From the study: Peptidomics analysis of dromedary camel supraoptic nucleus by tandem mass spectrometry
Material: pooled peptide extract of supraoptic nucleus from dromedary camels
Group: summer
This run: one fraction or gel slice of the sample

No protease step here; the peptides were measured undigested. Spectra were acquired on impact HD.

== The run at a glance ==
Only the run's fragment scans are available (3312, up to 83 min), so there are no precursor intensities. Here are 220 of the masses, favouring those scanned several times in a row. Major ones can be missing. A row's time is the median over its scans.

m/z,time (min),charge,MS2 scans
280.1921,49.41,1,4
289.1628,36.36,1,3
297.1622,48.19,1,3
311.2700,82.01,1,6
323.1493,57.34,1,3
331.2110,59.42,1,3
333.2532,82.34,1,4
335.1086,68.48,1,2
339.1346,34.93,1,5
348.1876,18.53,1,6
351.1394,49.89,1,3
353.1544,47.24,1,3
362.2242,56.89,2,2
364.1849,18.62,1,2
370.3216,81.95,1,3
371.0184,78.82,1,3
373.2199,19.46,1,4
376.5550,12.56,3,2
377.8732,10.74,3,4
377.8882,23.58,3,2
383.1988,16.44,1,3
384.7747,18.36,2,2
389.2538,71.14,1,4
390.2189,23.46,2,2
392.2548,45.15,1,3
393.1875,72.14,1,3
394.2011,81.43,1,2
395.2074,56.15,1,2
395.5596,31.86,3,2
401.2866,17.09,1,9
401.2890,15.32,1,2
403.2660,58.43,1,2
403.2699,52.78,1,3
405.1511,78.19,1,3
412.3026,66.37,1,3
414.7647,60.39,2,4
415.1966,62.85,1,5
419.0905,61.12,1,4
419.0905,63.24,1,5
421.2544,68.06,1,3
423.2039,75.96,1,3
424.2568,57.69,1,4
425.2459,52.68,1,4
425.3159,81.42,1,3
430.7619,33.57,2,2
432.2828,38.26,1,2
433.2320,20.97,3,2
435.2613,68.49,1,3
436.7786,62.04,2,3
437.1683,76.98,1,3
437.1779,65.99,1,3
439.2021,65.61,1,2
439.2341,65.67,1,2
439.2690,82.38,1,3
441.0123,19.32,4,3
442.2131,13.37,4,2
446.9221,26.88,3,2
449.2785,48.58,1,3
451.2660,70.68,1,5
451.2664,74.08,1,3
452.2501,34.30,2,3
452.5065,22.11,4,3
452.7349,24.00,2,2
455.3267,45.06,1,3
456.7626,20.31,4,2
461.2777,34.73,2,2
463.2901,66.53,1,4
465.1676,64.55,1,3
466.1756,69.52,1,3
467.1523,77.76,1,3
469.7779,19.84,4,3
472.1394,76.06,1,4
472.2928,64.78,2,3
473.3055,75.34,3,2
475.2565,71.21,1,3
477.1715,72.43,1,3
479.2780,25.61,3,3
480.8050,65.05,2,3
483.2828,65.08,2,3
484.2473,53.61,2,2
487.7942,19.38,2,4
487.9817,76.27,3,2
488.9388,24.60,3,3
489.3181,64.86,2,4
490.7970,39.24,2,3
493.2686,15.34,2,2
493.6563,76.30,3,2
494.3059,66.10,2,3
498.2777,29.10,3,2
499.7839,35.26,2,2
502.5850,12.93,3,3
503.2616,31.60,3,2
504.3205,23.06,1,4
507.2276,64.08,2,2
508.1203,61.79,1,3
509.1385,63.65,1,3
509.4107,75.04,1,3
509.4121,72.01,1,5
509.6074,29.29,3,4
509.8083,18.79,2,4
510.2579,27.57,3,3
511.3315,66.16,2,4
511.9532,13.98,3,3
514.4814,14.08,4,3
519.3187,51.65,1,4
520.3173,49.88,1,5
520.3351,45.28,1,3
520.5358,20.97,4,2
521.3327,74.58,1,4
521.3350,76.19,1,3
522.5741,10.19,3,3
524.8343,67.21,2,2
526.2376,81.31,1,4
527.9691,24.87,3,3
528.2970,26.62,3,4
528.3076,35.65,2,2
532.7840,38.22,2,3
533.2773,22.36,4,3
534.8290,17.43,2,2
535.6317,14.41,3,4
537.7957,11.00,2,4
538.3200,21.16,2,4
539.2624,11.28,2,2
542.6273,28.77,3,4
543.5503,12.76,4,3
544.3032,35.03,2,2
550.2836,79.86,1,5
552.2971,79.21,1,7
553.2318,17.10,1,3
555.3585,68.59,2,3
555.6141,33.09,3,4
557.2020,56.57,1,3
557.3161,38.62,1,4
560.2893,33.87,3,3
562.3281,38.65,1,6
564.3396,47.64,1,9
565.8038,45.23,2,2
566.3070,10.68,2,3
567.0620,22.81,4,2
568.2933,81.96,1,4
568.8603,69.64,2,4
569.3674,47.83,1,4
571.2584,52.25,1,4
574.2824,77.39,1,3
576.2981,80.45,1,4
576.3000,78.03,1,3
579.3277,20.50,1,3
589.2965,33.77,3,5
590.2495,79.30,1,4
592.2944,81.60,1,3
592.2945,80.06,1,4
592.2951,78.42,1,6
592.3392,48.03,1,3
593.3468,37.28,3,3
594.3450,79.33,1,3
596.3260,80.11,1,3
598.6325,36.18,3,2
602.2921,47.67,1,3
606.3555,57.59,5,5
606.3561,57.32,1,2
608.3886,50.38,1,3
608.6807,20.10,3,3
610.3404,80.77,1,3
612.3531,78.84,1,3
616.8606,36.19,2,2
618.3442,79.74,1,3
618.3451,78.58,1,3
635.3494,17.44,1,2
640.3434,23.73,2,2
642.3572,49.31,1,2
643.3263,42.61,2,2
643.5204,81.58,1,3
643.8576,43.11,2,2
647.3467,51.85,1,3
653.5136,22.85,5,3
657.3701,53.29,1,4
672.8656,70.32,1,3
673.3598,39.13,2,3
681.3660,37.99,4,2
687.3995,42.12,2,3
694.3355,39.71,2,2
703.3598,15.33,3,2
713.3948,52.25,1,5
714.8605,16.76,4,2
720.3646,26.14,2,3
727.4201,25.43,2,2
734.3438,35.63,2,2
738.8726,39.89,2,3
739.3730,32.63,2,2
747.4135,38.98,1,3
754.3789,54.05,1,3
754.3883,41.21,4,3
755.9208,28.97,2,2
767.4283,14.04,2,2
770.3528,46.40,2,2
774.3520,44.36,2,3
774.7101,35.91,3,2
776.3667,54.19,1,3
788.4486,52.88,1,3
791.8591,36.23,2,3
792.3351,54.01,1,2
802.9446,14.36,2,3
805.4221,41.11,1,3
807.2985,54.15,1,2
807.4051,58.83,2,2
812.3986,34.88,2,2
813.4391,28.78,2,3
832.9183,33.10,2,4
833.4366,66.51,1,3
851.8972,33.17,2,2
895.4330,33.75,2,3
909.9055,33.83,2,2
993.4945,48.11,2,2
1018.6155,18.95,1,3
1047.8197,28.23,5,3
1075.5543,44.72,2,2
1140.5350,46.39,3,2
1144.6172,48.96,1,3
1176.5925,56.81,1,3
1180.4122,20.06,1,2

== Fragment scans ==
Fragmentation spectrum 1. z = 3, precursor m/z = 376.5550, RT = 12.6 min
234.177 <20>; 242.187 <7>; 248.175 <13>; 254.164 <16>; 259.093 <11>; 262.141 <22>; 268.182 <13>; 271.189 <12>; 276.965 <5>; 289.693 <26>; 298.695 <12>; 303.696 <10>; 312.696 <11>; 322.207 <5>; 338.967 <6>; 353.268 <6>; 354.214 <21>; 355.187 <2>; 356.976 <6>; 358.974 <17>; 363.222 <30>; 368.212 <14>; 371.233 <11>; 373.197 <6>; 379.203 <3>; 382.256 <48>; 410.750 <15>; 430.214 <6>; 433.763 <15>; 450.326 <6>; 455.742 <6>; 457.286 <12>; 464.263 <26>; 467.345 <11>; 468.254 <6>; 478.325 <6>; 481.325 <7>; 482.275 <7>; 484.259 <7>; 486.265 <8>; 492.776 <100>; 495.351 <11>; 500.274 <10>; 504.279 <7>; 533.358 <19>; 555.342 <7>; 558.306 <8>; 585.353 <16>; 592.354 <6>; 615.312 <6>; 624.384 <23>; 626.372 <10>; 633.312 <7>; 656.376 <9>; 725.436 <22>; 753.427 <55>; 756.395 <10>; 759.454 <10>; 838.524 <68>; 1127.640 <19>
Peak annotations:
753.427,b6+
382.256,b3+
624.384,b5+
725.436,a6+
262.141,y2+
1127.640,precursor+
254.164,b2+
433.763,b7++
368.212,b6-H2O++
248.175,b4++
467.345,a4+
495.351,b4+
371.233,int. KIE
312.696,b5++
500.274,int. KIEE
303.696,b5-H2O++
486.265,y4-H2O+
633.312,y5+
478.325,b4-NH3+
615.312,y5-H2O+
Best candidate: PRKIEEIKD, probability 0.99

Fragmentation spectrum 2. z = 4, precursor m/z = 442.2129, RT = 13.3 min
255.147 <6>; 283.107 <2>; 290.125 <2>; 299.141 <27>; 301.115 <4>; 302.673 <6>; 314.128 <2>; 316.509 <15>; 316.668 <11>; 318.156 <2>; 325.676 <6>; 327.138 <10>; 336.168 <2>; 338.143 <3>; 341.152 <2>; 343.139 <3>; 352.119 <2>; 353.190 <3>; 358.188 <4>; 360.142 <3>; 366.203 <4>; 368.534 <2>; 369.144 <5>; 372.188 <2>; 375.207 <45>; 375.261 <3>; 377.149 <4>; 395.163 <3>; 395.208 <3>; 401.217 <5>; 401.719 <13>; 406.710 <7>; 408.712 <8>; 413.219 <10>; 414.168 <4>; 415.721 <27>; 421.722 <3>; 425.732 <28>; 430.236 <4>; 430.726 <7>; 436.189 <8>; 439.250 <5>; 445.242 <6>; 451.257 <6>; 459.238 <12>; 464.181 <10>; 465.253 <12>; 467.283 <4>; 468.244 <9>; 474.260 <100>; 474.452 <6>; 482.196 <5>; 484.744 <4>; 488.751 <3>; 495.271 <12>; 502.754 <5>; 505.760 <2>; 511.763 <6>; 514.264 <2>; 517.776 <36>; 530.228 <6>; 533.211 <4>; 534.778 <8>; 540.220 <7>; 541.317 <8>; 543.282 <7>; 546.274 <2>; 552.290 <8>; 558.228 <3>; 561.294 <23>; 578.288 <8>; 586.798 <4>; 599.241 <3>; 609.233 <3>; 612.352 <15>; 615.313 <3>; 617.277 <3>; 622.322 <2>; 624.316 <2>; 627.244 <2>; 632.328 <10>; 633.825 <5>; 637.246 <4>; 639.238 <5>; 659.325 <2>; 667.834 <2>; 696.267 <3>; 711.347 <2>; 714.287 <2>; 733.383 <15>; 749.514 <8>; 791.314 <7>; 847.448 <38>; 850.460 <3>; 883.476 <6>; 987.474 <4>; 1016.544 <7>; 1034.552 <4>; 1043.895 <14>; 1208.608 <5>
Peak annotations:
474.260,y9++
375.207,y7++
517.776,y10++
425.732,y8++
299.141,a2+
561.294,y11++
612.352,y6+
316.509,y9+++
465.253,y9-H2O++
327.138,b2+
413.219,y4+
541.317,y5+
552.290,y11-H2O++
540.220,b5-H2O+
1016.544,y10-H2O+
255.147,y2+
530.228,a5+
1208.608,y12+
414.168,b3+
1034.552,y10+
366.203,y7-H2O++
338.143,int. YSS
395.163,int. YSSG
850.460,y8+
558.228,b5+
395.208,y4-H2O+
336.168,int. PTH
667.834,y14-H2O++
714.287,b7-H2O+
627.244,b6-H2O+
711.347,y15-H2O++
624.316,y13-H2O++
318.156,int. PTH-H2O
Best candidate: YYSSGSSSPTHAKSAHV, probability 0.99

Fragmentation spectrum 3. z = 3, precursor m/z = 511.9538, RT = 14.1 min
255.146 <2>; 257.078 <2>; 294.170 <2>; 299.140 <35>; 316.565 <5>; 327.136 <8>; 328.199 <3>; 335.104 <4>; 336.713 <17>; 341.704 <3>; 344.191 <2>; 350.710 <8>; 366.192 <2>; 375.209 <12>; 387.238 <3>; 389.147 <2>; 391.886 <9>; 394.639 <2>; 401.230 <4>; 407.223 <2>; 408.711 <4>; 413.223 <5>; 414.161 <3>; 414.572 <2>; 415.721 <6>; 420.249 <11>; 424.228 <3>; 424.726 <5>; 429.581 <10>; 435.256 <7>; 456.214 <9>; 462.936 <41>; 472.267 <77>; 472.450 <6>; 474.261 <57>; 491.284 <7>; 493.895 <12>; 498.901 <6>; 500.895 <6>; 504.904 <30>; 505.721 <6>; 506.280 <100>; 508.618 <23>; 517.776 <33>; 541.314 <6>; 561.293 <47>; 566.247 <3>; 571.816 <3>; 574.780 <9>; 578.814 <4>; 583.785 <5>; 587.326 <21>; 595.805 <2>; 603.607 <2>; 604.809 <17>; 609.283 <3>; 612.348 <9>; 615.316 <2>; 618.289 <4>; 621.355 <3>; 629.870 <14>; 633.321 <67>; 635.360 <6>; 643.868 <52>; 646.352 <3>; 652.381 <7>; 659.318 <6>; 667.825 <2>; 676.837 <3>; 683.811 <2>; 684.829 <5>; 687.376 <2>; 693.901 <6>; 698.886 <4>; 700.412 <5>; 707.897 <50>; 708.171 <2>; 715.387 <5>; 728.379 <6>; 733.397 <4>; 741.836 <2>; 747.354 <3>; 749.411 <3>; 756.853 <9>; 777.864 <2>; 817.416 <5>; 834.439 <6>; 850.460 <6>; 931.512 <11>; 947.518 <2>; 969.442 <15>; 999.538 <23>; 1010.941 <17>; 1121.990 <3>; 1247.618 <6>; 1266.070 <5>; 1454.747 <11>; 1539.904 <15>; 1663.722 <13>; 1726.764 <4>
Peak annotations:
506.280,precursor-NH3+++
474.261,y8++
643.868,b11++
707.897,b12++
587.326,b5+
350.710,b6++
834.439,y7+
635.360,b11-NH3++
700.412,b6+
715.387,y6-H2O+
817.416,y7-NH3+
578.814,b10-NH3++
733.397,y6+
401.230,b7++
698.886,b12-H2O++
408.711,y7-H2O++
341.704,b6-H2O++
646.352,y5+
344.191,y3-NH3+
947.518,y8+
294.170,b5++
Best candidate: NKRSTITSREIQT, probability 0.99

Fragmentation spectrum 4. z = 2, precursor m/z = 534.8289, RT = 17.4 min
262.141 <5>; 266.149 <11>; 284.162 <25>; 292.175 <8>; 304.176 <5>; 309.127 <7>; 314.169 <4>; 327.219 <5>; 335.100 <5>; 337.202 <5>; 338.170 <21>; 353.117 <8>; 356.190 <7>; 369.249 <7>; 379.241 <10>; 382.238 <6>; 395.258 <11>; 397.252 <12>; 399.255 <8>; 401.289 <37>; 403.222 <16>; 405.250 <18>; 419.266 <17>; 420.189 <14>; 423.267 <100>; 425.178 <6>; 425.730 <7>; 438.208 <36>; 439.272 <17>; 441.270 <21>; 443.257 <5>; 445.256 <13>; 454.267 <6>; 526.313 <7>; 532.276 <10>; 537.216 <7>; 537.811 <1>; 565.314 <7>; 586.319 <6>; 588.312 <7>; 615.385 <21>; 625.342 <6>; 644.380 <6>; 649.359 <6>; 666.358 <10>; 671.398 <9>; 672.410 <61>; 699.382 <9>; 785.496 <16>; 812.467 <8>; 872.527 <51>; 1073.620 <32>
Peak annotations:
672.410,y7+
872.527,y9+
284.162,b3+
615.385,y6+
419.266,y4+
785.496,y8+
397.252,b4+
266.149,b3-H2O+
379.241,b4-H2O+
369.249,a4+
526.313,precursor-NH3++
454.267,b5+
Best candidate: PVSIGPVGKSK, probability 0.99

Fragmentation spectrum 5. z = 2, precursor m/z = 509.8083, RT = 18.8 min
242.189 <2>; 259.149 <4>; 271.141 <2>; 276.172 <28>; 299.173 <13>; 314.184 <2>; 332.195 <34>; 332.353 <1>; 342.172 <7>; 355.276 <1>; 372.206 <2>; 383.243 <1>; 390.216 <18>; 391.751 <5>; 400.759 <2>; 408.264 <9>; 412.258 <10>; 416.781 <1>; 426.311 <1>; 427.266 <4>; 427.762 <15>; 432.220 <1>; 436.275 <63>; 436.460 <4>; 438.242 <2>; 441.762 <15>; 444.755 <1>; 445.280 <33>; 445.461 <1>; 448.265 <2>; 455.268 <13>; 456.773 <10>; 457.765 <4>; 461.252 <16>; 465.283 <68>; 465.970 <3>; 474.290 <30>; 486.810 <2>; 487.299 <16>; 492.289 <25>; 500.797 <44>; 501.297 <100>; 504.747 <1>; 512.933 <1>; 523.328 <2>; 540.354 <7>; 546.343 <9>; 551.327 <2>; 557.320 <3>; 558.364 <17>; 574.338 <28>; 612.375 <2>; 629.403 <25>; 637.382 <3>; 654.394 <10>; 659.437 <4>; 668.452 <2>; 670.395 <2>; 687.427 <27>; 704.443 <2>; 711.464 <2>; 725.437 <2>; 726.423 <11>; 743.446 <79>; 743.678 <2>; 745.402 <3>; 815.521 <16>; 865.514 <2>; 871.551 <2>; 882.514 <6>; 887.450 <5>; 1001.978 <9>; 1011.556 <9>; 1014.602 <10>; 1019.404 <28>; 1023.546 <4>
Peak annotations:
501.297,precursor-NH3++
743.446,y7+
465.283,b8++
436.275,y8++
332.195,y3+
445.280,y4+
574.338,b5+
276.172,b2+
687.427,b6+
629.403,y6+
390.216,b3+
558.364,y5+
815.521,b7+
461.252,b4+
427.762,y8-NH3++
299.173,int. NAI
726.423,y7-NH3+
456.773,b8-NH3++
412.258,int. NAII
408.264,b7++
546.343,a5+
427.266,y4-H2O+
659.437,a6+
259.149,b2-NH3+
612.375,y6-NH3+
670.395,b6-NH3+
372.206,b3-H2O+
242.189,int. IK
314.184,y3-H2O+
426.311,int. AIIK
355.276,int. IIK
Best candidate: FKNAIIKNA, probability 0.99

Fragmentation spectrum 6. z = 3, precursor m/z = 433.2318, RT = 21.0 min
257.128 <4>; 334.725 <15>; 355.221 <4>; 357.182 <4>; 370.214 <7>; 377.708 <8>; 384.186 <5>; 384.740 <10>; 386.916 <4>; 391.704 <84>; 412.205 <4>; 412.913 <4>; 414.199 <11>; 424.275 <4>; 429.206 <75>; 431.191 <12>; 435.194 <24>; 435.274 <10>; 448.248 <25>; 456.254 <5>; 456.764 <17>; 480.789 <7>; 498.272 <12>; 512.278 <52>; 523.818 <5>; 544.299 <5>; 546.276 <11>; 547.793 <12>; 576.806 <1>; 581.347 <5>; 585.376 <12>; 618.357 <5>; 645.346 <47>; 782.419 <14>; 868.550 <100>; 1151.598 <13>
Peak annotations:
391.704,b6++
512.278,b8++
645.346,b5+
448.248,b7++
782.419,b6+
1151.598,b10+
547.793,b9++
546.276,b4+
370.214,int. IQAG
581.347,b5-CH4SO+
257.128,y3-H2O+
Best candidate: M(ox)REIVHIQAGQ, probability 0.50; M(ox)REIVHLQAGQ, probability 0.50

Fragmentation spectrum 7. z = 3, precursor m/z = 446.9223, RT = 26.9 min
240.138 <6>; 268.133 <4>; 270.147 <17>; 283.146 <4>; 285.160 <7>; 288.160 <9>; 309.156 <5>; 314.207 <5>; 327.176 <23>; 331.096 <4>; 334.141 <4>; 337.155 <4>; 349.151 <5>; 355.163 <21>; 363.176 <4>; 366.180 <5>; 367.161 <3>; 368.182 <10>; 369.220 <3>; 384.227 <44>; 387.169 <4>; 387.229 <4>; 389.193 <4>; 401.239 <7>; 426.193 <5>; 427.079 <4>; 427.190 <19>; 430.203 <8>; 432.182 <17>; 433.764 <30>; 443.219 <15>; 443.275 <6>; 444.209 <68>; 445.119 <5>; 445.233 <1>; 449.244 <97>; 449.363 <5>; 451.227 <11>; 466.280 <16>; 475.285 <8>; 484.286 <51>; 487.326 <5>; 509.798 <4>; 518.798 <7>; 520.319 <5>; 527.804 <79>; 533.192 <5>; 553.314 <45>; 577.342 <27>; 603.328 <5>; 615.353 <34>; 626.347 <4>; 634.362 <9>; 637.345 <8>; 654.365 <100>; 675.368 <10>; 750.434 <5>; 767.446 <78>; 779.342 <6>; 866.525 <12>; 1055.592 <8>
Peak annotations:
654.365,y5+
527.804,y9++
767.446,y6+
484.286,y8++
553.314,y4+
384.227,y6++
433.764,y7++
577.342,y10++
355.163,b4-NH3+
270.147,int. VST-H2O
466.280,y3+
866.525,y7+
288.160,int. VST
634.362,y11++
637.345,y5-NH3+
475.285,y8-H2O++
285.160,b3+
518.798,y9-H2O++
401.239,int. STVL
314.207,int. TVL
750.434,y6-NH3+
387.229,int. VSTV
268.133,b3-NH3+
Best candidate: ANVSTVLTSKYR, probability 0.99

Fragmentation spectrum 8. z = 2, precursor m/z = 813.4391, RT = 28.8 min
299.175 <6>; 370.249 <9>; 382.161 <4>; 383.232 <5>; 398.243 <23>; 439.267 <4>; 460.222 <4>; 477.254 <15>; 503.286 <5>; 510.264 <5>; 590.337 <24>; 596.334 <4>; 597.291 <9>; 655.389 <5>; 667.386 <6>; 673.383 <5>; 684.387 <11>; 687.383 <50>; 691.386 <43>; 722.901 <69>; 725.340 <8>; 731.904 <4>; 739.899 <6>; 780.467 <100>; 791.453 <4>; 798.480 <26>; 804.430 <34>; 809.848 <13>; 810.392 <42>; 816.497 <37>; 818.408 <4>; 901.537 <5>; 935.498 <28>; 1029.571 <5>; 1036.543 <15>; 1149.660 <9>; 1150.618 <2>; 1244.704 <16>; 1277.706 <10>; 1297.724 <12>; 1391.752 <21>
Peak annotations:
722.901,b13++
687.383,b12++
691.386,b6+
804.430,precursor-H2O++
935.498,y8+
590.337,b5+
1391.752,y12+
1244.704,b11+
477.254,b4+
1036.543,y9+
1277.706,y11+
597.291,y5+
1149.660,y10+
725.340,y6+
739.899,y13++
901.537,b8+
673.383,b6-H2O+
510.264,y4+
1029.571,b9+
460.222,b4-NH3+
382.161,y3+
Best candidate: FSNKITPIQSKEAY, probability 0.99

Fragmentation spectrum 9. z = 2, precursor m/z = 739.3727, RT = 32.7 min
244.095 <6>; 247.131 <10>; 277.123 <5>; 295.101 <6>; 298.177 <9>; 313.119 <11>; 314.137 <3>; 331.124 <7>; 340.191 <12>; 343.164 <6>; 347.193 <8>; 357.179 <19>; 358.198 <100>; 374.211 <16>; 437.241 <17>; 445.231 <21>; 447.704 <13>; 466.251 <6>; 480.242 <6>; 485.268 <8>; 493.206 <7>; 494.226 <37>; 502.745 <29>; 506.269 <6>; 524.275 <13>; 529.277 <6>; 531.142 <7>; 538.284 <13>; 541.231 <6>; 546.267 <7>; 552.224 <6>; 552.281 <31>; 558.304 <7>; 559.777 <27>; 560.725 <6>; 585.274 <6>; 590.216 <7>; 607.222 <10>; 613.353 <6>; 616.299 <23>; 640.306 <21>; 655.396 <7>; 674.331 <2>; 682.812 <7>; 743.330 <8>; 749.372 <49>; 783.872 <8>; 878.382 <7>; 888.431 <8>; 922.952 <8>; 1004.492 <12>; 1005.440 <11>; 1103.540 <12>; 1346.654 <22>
Peak annotations:
494.226,b9-NH3++
552.281,b10++
502.745,b9++
616.299,b11++
1346.654,b12+
357.179,y3-H2O+
374.211,b3+
524.275,y9++
1103.540,b10+
1004.492,b9+
313.119,int. SEN-H2O
247.131,y2+
546.267,b5+
682.812,y12++
331.124,int. SEN
343.164,int. ENV
674.331,b6+
Best candidate: ILM(ox)GDKSENVQDL, probability 0.99

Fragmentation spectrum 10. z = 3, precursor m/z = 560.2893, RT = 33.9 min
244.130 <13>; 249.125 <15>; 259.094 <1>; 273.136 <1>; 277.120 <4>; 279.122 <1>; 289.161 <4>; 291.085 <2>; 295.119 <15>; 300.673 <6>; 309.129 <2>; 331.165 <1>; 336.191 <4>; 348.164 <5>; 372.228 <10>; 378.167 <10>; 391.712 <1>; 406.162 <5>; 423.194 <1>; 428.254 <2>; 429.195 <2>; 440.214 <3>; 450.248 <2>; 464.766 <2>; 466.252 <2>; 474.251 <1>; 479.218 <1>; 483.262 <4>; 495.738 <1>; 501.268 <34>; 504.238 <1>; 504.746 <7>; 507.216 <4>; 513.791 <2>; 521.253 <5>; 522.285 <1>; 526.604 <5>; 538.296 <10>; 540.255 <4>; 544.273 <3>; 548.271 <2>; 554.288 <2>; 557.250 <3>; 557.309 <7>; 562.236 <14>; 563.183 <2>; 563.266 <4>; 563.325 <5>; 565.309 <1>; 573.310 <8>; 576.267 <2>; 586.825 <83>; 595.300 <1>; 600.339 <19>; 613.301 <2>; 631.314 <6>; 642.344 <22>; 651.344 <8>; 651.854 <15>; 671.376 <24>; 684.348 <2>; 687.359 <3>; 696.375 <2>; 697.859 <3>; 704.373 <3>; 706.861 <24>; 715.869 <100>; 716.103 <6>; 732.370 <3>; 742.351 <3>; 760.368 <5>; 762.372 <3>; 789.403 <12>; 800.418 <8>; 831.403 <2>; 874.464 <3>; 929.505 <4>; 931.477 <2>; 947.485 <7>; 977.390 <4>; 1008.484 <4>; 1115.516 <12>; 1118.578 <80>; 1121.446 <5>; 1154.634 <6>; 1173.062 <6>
Peak annotations:
715.869,y12++
586.825,y10++
501.268,y4+
671.376,y6+
706.861,y12-H2O++
642.344,y11-H2O++
600.339,y5+
249.125,b2+
244.130,y2+
789.403,y13++
372.228,y3+
538.296,y9++
378.167,b3+
800.418,y7+
651.344,y11++
573.310,int. PKFEA
947.485,y8+
504.746,b8++
300.673,y5++
1154.634,y10-H2O+
406.162,int. FEE
526.604,y13+++
336.191,y6++
277.120,int. FE
1008.484,b8+
483.262,y4-H2O+
540.255,b9++
507.216,b4+
440.214,b7++
704.373,a6+
732.370,b6+
554.288,precursor-H2O+++
428.254,int. AVEK
429.195,int. EAVE
495.738,b8-H2O++
479.218,a4+
259.094,int. EE
474.251,y8++
391.712,y7-H2O++
Best candidate: TFEEPKFEAVEKPQ, probability 0.99

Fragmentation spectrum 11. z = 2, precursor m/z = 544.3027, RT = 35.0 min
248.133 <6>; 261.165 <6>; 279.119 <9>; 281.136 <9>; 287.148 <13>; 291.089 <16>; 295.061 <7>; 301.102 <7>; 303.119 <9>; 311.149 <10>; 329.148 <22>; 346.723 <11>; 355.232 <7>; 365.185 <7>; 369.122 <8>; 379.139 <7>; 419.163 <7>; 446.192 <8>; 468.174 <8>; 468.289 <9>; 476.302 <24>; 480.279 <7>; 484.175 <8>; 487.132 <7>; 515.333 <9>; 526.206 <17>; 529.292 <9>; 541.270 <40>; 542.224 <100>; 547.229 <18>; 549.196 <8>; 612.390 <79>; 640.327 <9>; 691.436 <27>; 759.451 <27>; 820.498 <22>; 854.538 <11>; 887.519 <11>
Peak annotations:
612.390,y5+
759.451,y6+
329.148,b3+
887.519,y7+
529.292,int. QFPR
515.333,y4+
365.185,b6++
Best candidate: AEQFPRQVL, probability 0.99

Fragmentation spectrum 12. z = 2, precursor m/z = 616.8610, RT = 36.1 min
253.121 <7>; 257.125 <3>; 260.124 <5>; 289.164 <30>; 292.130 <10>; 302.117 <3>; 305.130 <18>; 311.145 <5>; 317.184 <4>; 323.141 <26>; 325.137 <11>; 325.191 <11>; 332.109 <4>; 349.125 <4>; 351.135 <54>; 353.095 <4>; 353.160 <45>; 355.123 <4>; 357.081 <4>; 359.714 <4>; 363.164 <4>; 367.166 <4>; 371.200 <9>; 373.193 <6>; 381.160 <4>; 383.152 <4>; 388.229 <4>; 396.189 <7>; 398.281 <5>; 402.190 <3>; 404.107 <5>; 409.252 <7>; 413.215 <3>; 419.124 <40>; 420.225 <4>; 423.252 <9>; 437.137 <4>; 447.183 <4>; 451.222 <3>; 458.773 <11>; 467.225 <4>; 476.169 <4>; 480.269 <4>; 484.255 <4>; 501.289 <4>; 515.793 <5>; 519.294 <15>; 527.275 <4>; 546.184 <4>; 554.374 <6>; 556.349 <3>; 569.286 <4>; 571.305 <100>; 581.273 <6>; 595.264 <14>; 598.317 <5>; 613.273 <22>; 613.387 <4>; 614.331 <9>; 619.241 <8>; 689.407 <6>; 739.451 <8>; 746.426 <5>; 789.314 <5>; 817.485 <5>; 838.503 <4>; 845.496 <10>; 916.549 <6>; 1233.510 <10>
Peak annotations:
519.294,b4+
458.773,b9++
292.130,b2+
845.496,b8+
371.200,y4-NH3+
423.252,b8++
916.549,b9+
689.407,b6+
598.317,y7-NH3+
515.793,b10++
746.426,b7+
317.184,y3+
527.275,y6-NH3+
501.289,b4-H2O+
388.229,y4+
420.225,b3+
Best candidate: YQKVVAGVANAL, probability 0.99

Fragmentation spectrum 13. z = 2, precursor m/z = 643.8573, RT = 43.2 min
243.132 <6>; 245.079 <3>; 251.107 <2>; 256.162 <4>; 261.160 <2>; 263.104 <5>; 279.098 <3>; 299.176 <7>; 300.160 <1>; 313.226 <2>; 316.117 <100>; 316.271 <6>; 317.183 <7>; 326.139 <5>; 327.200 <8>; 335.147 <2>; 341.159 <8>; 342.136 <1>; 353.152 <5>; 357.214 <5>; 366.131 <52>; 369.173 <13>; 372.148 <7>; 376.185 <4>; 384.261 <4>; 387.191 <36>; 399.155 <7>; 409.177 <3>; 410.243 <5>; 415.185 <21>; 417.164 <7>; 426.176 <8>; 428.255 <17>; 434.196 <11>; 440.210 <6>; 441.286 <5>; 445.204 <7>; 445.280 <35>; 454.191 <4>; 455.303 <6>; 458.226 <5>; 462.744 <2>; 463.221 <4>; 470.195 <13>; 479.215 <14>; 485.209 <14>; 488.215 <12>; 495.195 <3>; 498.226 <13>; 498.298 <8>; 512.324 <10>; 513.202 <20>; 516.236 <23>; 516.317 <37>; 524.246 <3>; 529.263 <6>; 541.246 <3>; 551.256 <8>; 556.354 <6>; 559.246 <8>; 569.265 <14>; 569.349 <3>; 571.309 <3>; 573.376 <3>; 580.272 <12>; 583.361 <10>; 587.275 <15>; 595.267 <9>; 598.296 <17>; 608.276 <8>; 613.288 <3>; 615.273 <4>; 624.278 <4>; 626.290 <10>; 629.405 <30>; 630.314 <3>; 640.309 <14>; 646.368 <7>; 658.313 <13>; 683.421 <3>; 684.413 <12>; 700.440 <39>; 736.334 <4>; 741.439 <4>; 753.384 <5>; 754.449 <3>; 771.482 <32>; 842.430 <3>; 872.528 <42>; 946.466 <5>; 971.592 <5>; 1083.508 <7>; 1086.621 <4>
Peak annotations:
316.117,b3+
872.528,y9+
700.440,y7+
516.317,y5+
387.191,a4+
445.280,y4+
771.482,y8+
629.405,y6+
516.236,b5+
415.185,b4+
428.255,y4-NH3+
587.275,b6+
569.265,b6-H2O+
640.309,b7-H2O+
498.226,b5-H2O+
658.313,b7+
327.200,int. AALA
299.176,y3-H2O+
317.183,y3+
971.592,y10+
441.286,int. LAKQ
753.384,b8-H2O+
357.214,int. TAAL
1086.621,y11+
384.261,int. ALAK
245.079,int. ED
754.449,y8-NH3+
842.430,b9+
683.421,y7-NH3+
630.314,a7+
313.226,int. LAK
300.160,y3-NH3+
Best candidate: AEDVTAALAKQGL, probability 0.99

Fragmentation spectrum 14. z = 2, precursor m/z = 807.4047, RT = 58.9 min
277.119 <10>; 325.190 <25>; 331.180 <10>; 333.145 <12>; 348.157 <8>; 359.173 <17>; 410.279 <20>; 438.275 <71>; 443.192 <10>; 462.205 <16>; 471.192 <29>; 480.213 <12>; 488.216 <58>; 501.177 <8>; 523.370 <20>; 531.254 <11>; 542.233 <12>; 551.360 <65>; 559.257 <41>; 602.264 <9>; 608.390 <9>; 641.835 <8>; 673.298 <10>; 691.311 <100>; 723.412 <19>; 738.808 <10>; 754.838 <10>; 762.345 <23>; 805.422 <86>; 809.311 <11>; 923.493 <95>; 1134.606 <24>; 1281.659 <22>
Peak annotations:
691.311,y6+
923.493,b10+
438.275,b5+
551.360,b6+
488.216,int. PNFE
559.257,int. PNFEA
325.190,b4+
762.345,y7+
1281.659,b13+
410.279,a5+
523.370,a6+
723.412,b8+
359.173,int. PNF
462.205,y4-H2O+
480.213,y4+
333.145,y3+
277.119,int. FE
673.298,y6-H2O+
348.157,int. FEA
Best candidate: PGGLLLGDEAPNFEAN, probability 0.99

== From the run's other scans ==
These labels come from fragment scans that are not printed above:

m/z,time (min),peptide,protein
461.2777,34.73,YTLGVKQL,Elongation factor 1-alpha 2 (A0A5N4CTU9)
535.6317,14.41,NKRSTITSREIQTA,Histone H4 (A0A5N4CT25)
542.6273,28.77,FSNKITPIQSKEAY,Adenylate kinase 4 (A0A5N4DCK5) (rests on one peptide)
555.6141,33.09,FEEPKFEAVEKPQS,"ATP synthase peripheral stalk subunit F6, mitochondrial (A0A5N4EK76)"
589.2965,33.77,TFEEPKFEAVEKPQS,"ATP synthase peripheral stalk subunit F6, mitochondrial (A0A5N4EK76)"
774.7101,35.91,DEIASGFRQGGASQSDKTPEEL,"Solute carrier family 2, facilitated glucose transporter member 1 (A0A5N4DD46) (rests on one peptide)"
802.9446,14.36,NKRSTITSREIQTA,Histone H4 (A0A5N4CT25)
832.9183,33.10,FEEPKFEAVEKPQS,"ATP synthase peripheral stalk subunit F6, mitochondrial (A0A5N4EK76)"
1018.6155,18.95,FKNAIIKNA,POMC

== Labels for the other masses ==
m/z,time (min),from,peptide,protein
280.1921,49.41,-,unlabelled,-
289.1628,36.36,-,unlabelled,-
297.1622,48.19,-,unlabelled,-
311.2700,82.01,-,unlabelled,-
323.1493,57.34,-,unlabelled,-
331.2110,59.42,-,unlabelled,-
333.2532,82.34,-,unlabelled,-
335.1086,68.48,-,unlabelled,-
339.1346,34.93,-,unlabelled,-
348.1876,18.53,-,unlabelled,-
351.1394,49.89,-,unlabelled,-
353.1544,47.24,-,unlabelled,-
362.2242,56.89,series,"likely a PEG-type polymer or detergent, in a series with steps of C2H4O",-
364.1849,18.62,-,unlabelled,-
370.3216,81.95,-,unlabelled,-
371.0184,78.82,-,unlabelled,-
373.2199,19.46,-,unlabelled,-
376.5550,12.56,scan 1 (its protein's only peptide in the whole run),PRKIEEIKD,Large ribosomal subunit protein eL38 (A0A5N4D1D9) (rests on one peptide)
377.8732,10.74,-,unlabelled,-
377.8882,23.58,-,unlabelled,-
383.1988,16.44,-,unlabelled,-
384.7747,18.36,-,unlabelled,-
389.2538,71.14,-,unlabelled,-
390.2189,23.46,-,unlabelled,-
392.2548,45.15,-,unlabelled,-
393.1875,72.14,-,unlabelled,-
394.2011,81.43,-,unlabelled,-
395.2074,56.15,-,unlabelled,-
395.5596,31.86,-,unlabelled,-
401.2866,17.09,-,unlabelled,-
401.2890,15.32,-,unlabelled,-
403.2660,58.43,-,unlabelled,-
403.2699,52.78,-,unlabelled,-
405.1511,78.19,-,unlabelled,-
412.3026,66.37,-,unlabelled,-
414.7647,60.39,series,"likely a PEG-type polymer or detergent, in a series with steps of C2H4O",-
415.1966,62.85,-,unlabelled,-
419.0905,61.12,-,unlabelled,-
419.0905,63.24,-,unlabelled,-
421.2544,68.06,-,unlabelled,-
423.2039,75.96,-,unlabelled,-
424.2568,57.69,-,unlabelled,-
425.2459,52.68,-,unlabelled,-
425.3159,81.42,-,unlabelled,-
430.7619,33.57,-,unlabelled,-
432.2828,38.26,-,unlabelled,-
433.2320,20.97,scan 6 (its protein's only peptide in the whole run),M(ox)REIVHIQAGQ (I or L uncertain),Tubulin beta chain (A0A5N4CQA5) (rests on one peptide)
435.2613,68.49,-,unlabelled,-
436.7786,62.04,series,"likely a PEG-type polymer or detergent, in a series with steps of C2H4O",-
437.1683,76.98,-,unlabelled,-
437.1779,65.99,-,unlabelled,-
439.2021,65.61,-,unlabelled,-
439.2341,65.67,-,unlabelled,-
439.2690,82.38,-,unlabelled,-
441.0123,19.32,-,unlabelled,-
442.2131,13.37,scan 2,YYSSGSSSPTHAKSAHV,Claudin-11
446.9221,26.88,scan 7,ANVSTVLTSKYR,HBA (or a close relative)
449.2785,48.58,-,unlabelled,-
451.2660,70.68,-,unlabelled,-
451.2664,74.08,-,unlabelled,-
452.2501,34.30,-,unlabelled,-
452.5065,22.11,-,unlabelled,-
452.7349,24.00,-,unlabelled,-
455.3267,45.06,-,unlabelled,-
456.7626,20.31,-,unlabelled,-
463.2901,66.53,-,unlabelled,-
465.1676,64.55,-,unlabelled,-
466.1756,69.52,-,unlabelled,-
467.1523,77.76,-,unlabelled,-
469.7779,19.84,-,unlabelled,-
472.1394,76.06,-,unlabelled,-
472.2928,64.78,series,"likely a PEG-type polymer or detergent, in a series with steps of C2H4O",-
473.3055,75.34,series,"likely a PEG-type polymer or detergent, in a series with steps of C2H4O",-
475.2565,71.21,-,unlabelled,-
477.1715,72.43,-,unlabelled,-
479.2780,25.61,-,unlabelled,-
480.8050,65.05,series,"likely a PEG-type polymer or detergent, in a series with steps of C2H4O",-
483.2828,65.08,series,"likely a PEG-type polymer or detergent, in a series with steps of C2H4O",-
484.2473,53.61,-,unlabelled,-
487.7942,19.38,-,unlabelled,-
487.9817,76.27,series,"likely a PEG-type polymer or detergent, in a series with steps of C2H4O",-
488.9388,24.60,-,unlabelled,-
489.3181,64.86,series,"likely a PEG-type polymer or detergent, in a series with steps of C2H4O",-
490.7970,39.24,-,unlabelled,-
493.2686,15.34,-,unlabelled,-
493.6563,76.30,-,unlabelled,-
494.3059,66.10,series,"likely a PEG-type polymer or detergent, in a series with steps of C2H4O",-
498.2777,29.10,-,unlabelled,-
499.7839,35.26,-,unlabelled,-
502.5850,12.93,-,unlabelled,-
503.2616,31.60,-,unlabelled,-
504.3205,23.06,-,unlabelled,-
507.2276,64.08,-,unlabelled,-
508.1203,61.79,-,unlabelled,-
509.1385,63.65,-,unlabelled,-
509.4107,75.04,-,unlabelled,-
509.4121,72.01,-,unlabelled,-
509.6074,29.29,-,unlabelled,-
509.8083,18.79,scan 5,FKNAIIKNA,POMC
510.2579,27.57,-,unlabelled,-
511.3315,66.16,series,"likely a PEG-type polymer or detergent, in a series with steps of C2H4O",-
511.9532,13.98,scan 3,NKRSTITSREIQT,Histone H4 (A0A5N4CT25)
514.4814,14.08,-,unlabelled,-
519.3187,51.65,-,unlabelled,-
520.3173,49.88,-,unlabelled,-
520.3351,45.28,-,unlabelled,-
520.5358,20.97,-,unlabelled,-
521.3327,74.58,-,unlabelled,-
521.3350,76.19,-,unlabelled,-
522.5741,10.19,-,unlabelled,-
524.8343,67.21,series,"likely a PEG-type polymer or detergent, in a series with steps of C2H4O",-
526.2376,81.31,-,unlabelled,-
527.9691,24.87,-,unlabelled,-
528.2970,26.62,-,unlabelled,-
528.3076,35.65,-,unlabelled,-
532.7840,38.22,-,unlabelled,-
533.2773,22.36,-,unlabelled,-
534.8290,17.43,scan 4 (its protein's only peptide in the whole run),PVSIGPVGKSK,Breast carcinoma-amplified sequence 1 (A0A5N4CUX0) (rests on one peptide)
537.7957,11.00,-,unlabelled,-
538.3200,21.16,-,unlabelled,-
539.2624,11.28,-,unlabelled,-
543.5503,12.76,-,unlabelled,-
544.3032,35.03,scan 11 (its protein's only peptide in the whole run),AEQFPRQVL,Transcription factor BTF3 (A0A5N4DBM7) (rests on one peptide)
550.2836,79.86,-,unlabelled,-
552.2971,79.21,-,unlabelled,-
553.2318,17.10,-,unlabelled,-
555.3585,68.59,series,"likely a PEG-type polymer or detergent, in a series with steps of C2H4O",-
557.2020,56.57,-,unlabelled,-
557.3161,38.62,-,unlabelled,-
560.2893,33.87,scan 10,TFEEPKFEAVEKPQ,"ATP synthase peripheral stalk subunit F6, mitochondrial (A0A5N4EK76)"
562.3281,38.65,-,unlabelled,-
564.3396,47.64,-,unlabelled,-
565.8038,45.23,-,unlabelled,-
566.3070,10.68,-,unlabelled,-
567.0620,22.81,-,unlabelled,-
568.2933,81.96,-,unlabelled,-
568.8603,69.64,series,"likely a PEG-type polymer or detergent, in a series with steps of C2H4O",-
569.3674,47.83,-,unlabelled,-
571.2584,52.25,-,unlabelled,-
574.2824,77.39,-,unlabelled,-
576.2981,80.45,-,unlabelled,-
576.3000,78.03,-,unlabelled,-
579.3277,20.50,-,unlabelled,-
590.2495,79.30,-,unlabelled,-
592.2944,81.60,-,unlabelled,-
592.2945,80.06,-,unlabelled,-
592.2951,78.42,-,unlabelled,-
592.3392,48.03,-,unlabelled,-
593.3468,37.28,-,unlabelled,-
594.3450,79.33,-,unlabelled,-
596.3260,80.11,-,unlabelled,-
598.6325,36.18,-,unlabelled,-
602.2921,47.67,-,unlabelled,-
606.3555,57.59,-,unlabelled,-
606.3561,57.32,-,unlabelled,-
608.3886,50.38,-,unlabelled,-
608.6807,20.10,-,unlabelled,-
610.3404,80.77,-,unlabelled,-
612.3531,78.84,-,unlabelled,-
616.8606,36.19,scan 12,YQKVVAGVANAL,HBB (or a close relative)
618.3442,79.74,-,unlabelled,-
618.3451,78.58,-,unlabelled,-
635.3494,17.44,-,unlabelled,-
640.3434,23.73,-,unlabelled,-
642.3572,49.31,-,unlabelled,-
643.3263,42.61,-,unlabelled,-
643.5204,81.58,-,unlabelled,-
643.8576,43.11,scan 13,AEDVTAALAKQGL,Microtubule-associated protein (A0A5N4E6K7)
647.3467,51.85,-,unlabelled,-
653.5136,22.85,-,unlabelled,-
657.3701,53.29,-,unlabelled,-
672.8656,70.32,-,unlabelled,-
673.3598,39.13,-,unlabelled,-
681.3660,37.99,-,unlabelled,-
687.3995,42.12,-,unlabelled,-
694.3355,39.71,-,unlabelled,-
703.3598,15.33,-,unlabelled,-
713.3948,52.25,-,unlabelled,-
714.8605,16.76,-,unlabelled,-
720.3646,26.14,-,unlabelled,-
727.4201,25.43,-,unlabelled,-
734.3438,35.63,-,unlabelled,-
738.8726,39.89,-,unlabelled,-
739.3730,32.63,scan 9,ILM(ox)GDKSENVQDL,Heat shock 70 kDa protein 1B (A0A5N4CS57)
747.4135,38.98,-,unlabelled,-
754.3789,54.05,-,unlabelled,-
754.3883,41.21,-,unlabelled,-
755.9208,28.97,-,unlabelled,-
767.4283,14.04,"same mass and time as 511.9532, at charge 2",NKRSTITSREIQT,Histone H4 (A0A5N4CT25)
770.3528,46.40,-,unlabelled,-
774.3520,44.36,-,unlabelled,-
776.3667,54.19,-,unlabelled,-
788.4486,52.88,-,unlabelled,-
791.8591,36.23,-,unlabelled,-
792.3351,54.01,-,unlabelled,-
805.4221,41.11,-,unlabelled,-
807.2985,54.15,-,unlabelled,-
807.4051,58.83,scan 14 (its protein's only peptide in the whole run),PGGLLLGDEAPNFEAN,Peroxiredoxin-6 (A0A5N4CNM0) (rests on one peptide)
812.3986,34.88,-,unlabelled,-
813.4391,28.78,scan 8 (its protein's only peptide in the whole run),FSNKITPIQSKEAY,Adenylate kinase 4 (A0A5N4DCK5) (rests on one peptide)
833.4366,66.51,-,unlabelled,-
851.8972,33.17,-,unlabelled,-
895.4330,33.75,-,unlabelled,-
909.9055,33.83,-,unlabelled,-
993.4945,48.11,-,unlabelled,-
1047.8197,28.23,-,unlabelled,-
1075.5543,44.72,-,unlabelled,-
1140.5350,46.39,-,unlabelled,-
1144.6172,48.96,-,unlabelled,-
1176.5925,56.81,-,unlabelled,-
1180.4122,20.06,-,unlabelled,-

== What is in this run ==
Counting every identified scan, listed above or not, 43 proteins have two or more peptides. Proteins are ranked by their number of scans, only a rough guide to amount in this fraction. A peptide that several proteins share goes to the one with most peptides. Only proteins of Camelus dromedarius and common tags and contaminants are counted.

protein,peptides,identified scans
"ATP synthase peripheral stalk subunit F6, mitochondrial (Cadr_000001018, A0A5N4EK76)",6,24
"Fructose-bisphosphate aldolase (Cadr_000019375, A0A5N4D5Z5)",8,16
"Cathepsin D (Cadr_000030493, A0A5N4BY99)",7,10
"Hemoglobin subunit beta (HBB, P68231)",5,10
"Histone H4 (Cadr_000022263, A0A5N4CQI7)",5,10
"Claudin-11 (Claudin-11, A0A5N4EK57)",2,10
"Acyl-CoA-binding protein (Cadr_000006694, A0A5N4E7I5)",3,9
"Hemoglobin subunit alpha (HBA, P63106)",4,8
"Beta-endorphin (POMC, P01203)",3,8
"Histone H4 (Cadr_000022244, A0A5N4CT25)",3,8
"Enolase (Cadr_000013178, A0A5N4DC45)",4,7
"Secretogranin-1 (Cadr_000021421, A0A5N4CV86)",3,7
"Macrophage migration inhibitory factor (Cadr_000028313, A0A5N4C8Q5)",3,7
"Creatine kinase B-type (Cadr_000006514, A0A5N4E2R9)",4,5
"Secretogranin-2 (Cadr_000007419, A0A5N4E709)",3,5
"Large ribosomal subunit protein P2 (Cadr_000006037, A0A5N4E0Y7)",2,5
"Peptidyl-prolyl cis-trans isomerase (Cadr_000007702, A0A5N4DYG4)",2,5
"Elongation factor 1-alpha 2 (Cadr_000020842, A0A5N4CTU9)",2,4
"Dihydropyrimidinase-related protein 2 (Cadr_000029623, A0A5N4CAG4)",2,4
"Phosphoglycerate kinase (Cadr_000003108, A0A5N4C286)",2,4
"Tripeptidyl-peptidase 1 (Cadr_000015021, A0A5N4DMU0)",2,4
"Sodium/potassium-transporting ATPase subunit beta (Cadr_000018662, A0A5N4D2V9)",2,4
"Triosephosphate isomerase (Cadr_000029358, A0A5N4C6L9)",2,4
"Cytochrome c oxidase subunit (Cadr_000028045, A0A5N4C8C2)",2,4
"Protein S100 (Cadr_000024812, A0A5N4CPZ2)",2,4
"Clathrin coat assembly protein AP180 (Cadr_000009975, A0A5N4DX53)",3,3
"Microtubule-associated protein (Cadr_000007145, A0A5N4E6K7)",2,3
"G protein-regulated inducer of neurite outgrowth 1 (Cadr_000025805, A0A5N4CLY9)",2,3
"Microtubule-associated protein (Cadr_000019613, A0A5N4D0Z7)",2,3
"Amino acid transporter (Cadr_000018243, A0A5N4D7L9)",2,3
"Pyruvate kinase (Cadr_000026320, A0A5N4CF40)",2,3
"Amino acid transporter heavy chain SLC3A2 (Cadr_000014313, A0A5N4DNW8)",2,3
"Amino acid transporter (Cadr_000004080, A0A5N4ECJ4)",2,3
"Hydroxyacyl-coenzyme A dehydrogenase (Cadr_000001650, A0A5N4EGV0)",2,3
"Myelin proteolipid protein (Cadr_000002872, A0A5N4C3B4)",2,3
"ATP synthase lipid-binding protein (Cadr_000016753, A0A5N4DEJ5)",2,3
"Histone H3 (Histone H3, A0A5N4CP29)",2,3
"Histone H2A (Cadr_000007701, A0A5N4DYP7)",2,3
"Histone H2A (Cadr_000005098, A0A5N4ECK2)",2,3
"Brevican core protein (Cadr_000024664, A0A5N4CP71)",2,2
"Stress-induced-phosphoprotein 1 (Cadr_000030239, A0A5N4BY13)",2,2
"Heat shock 70 kDa protein 1B (Cadr_000021918, A0A5N4CS57)",2,2
"ceramidase (Cadr_000026560, A0A5N4CFI8)",2,2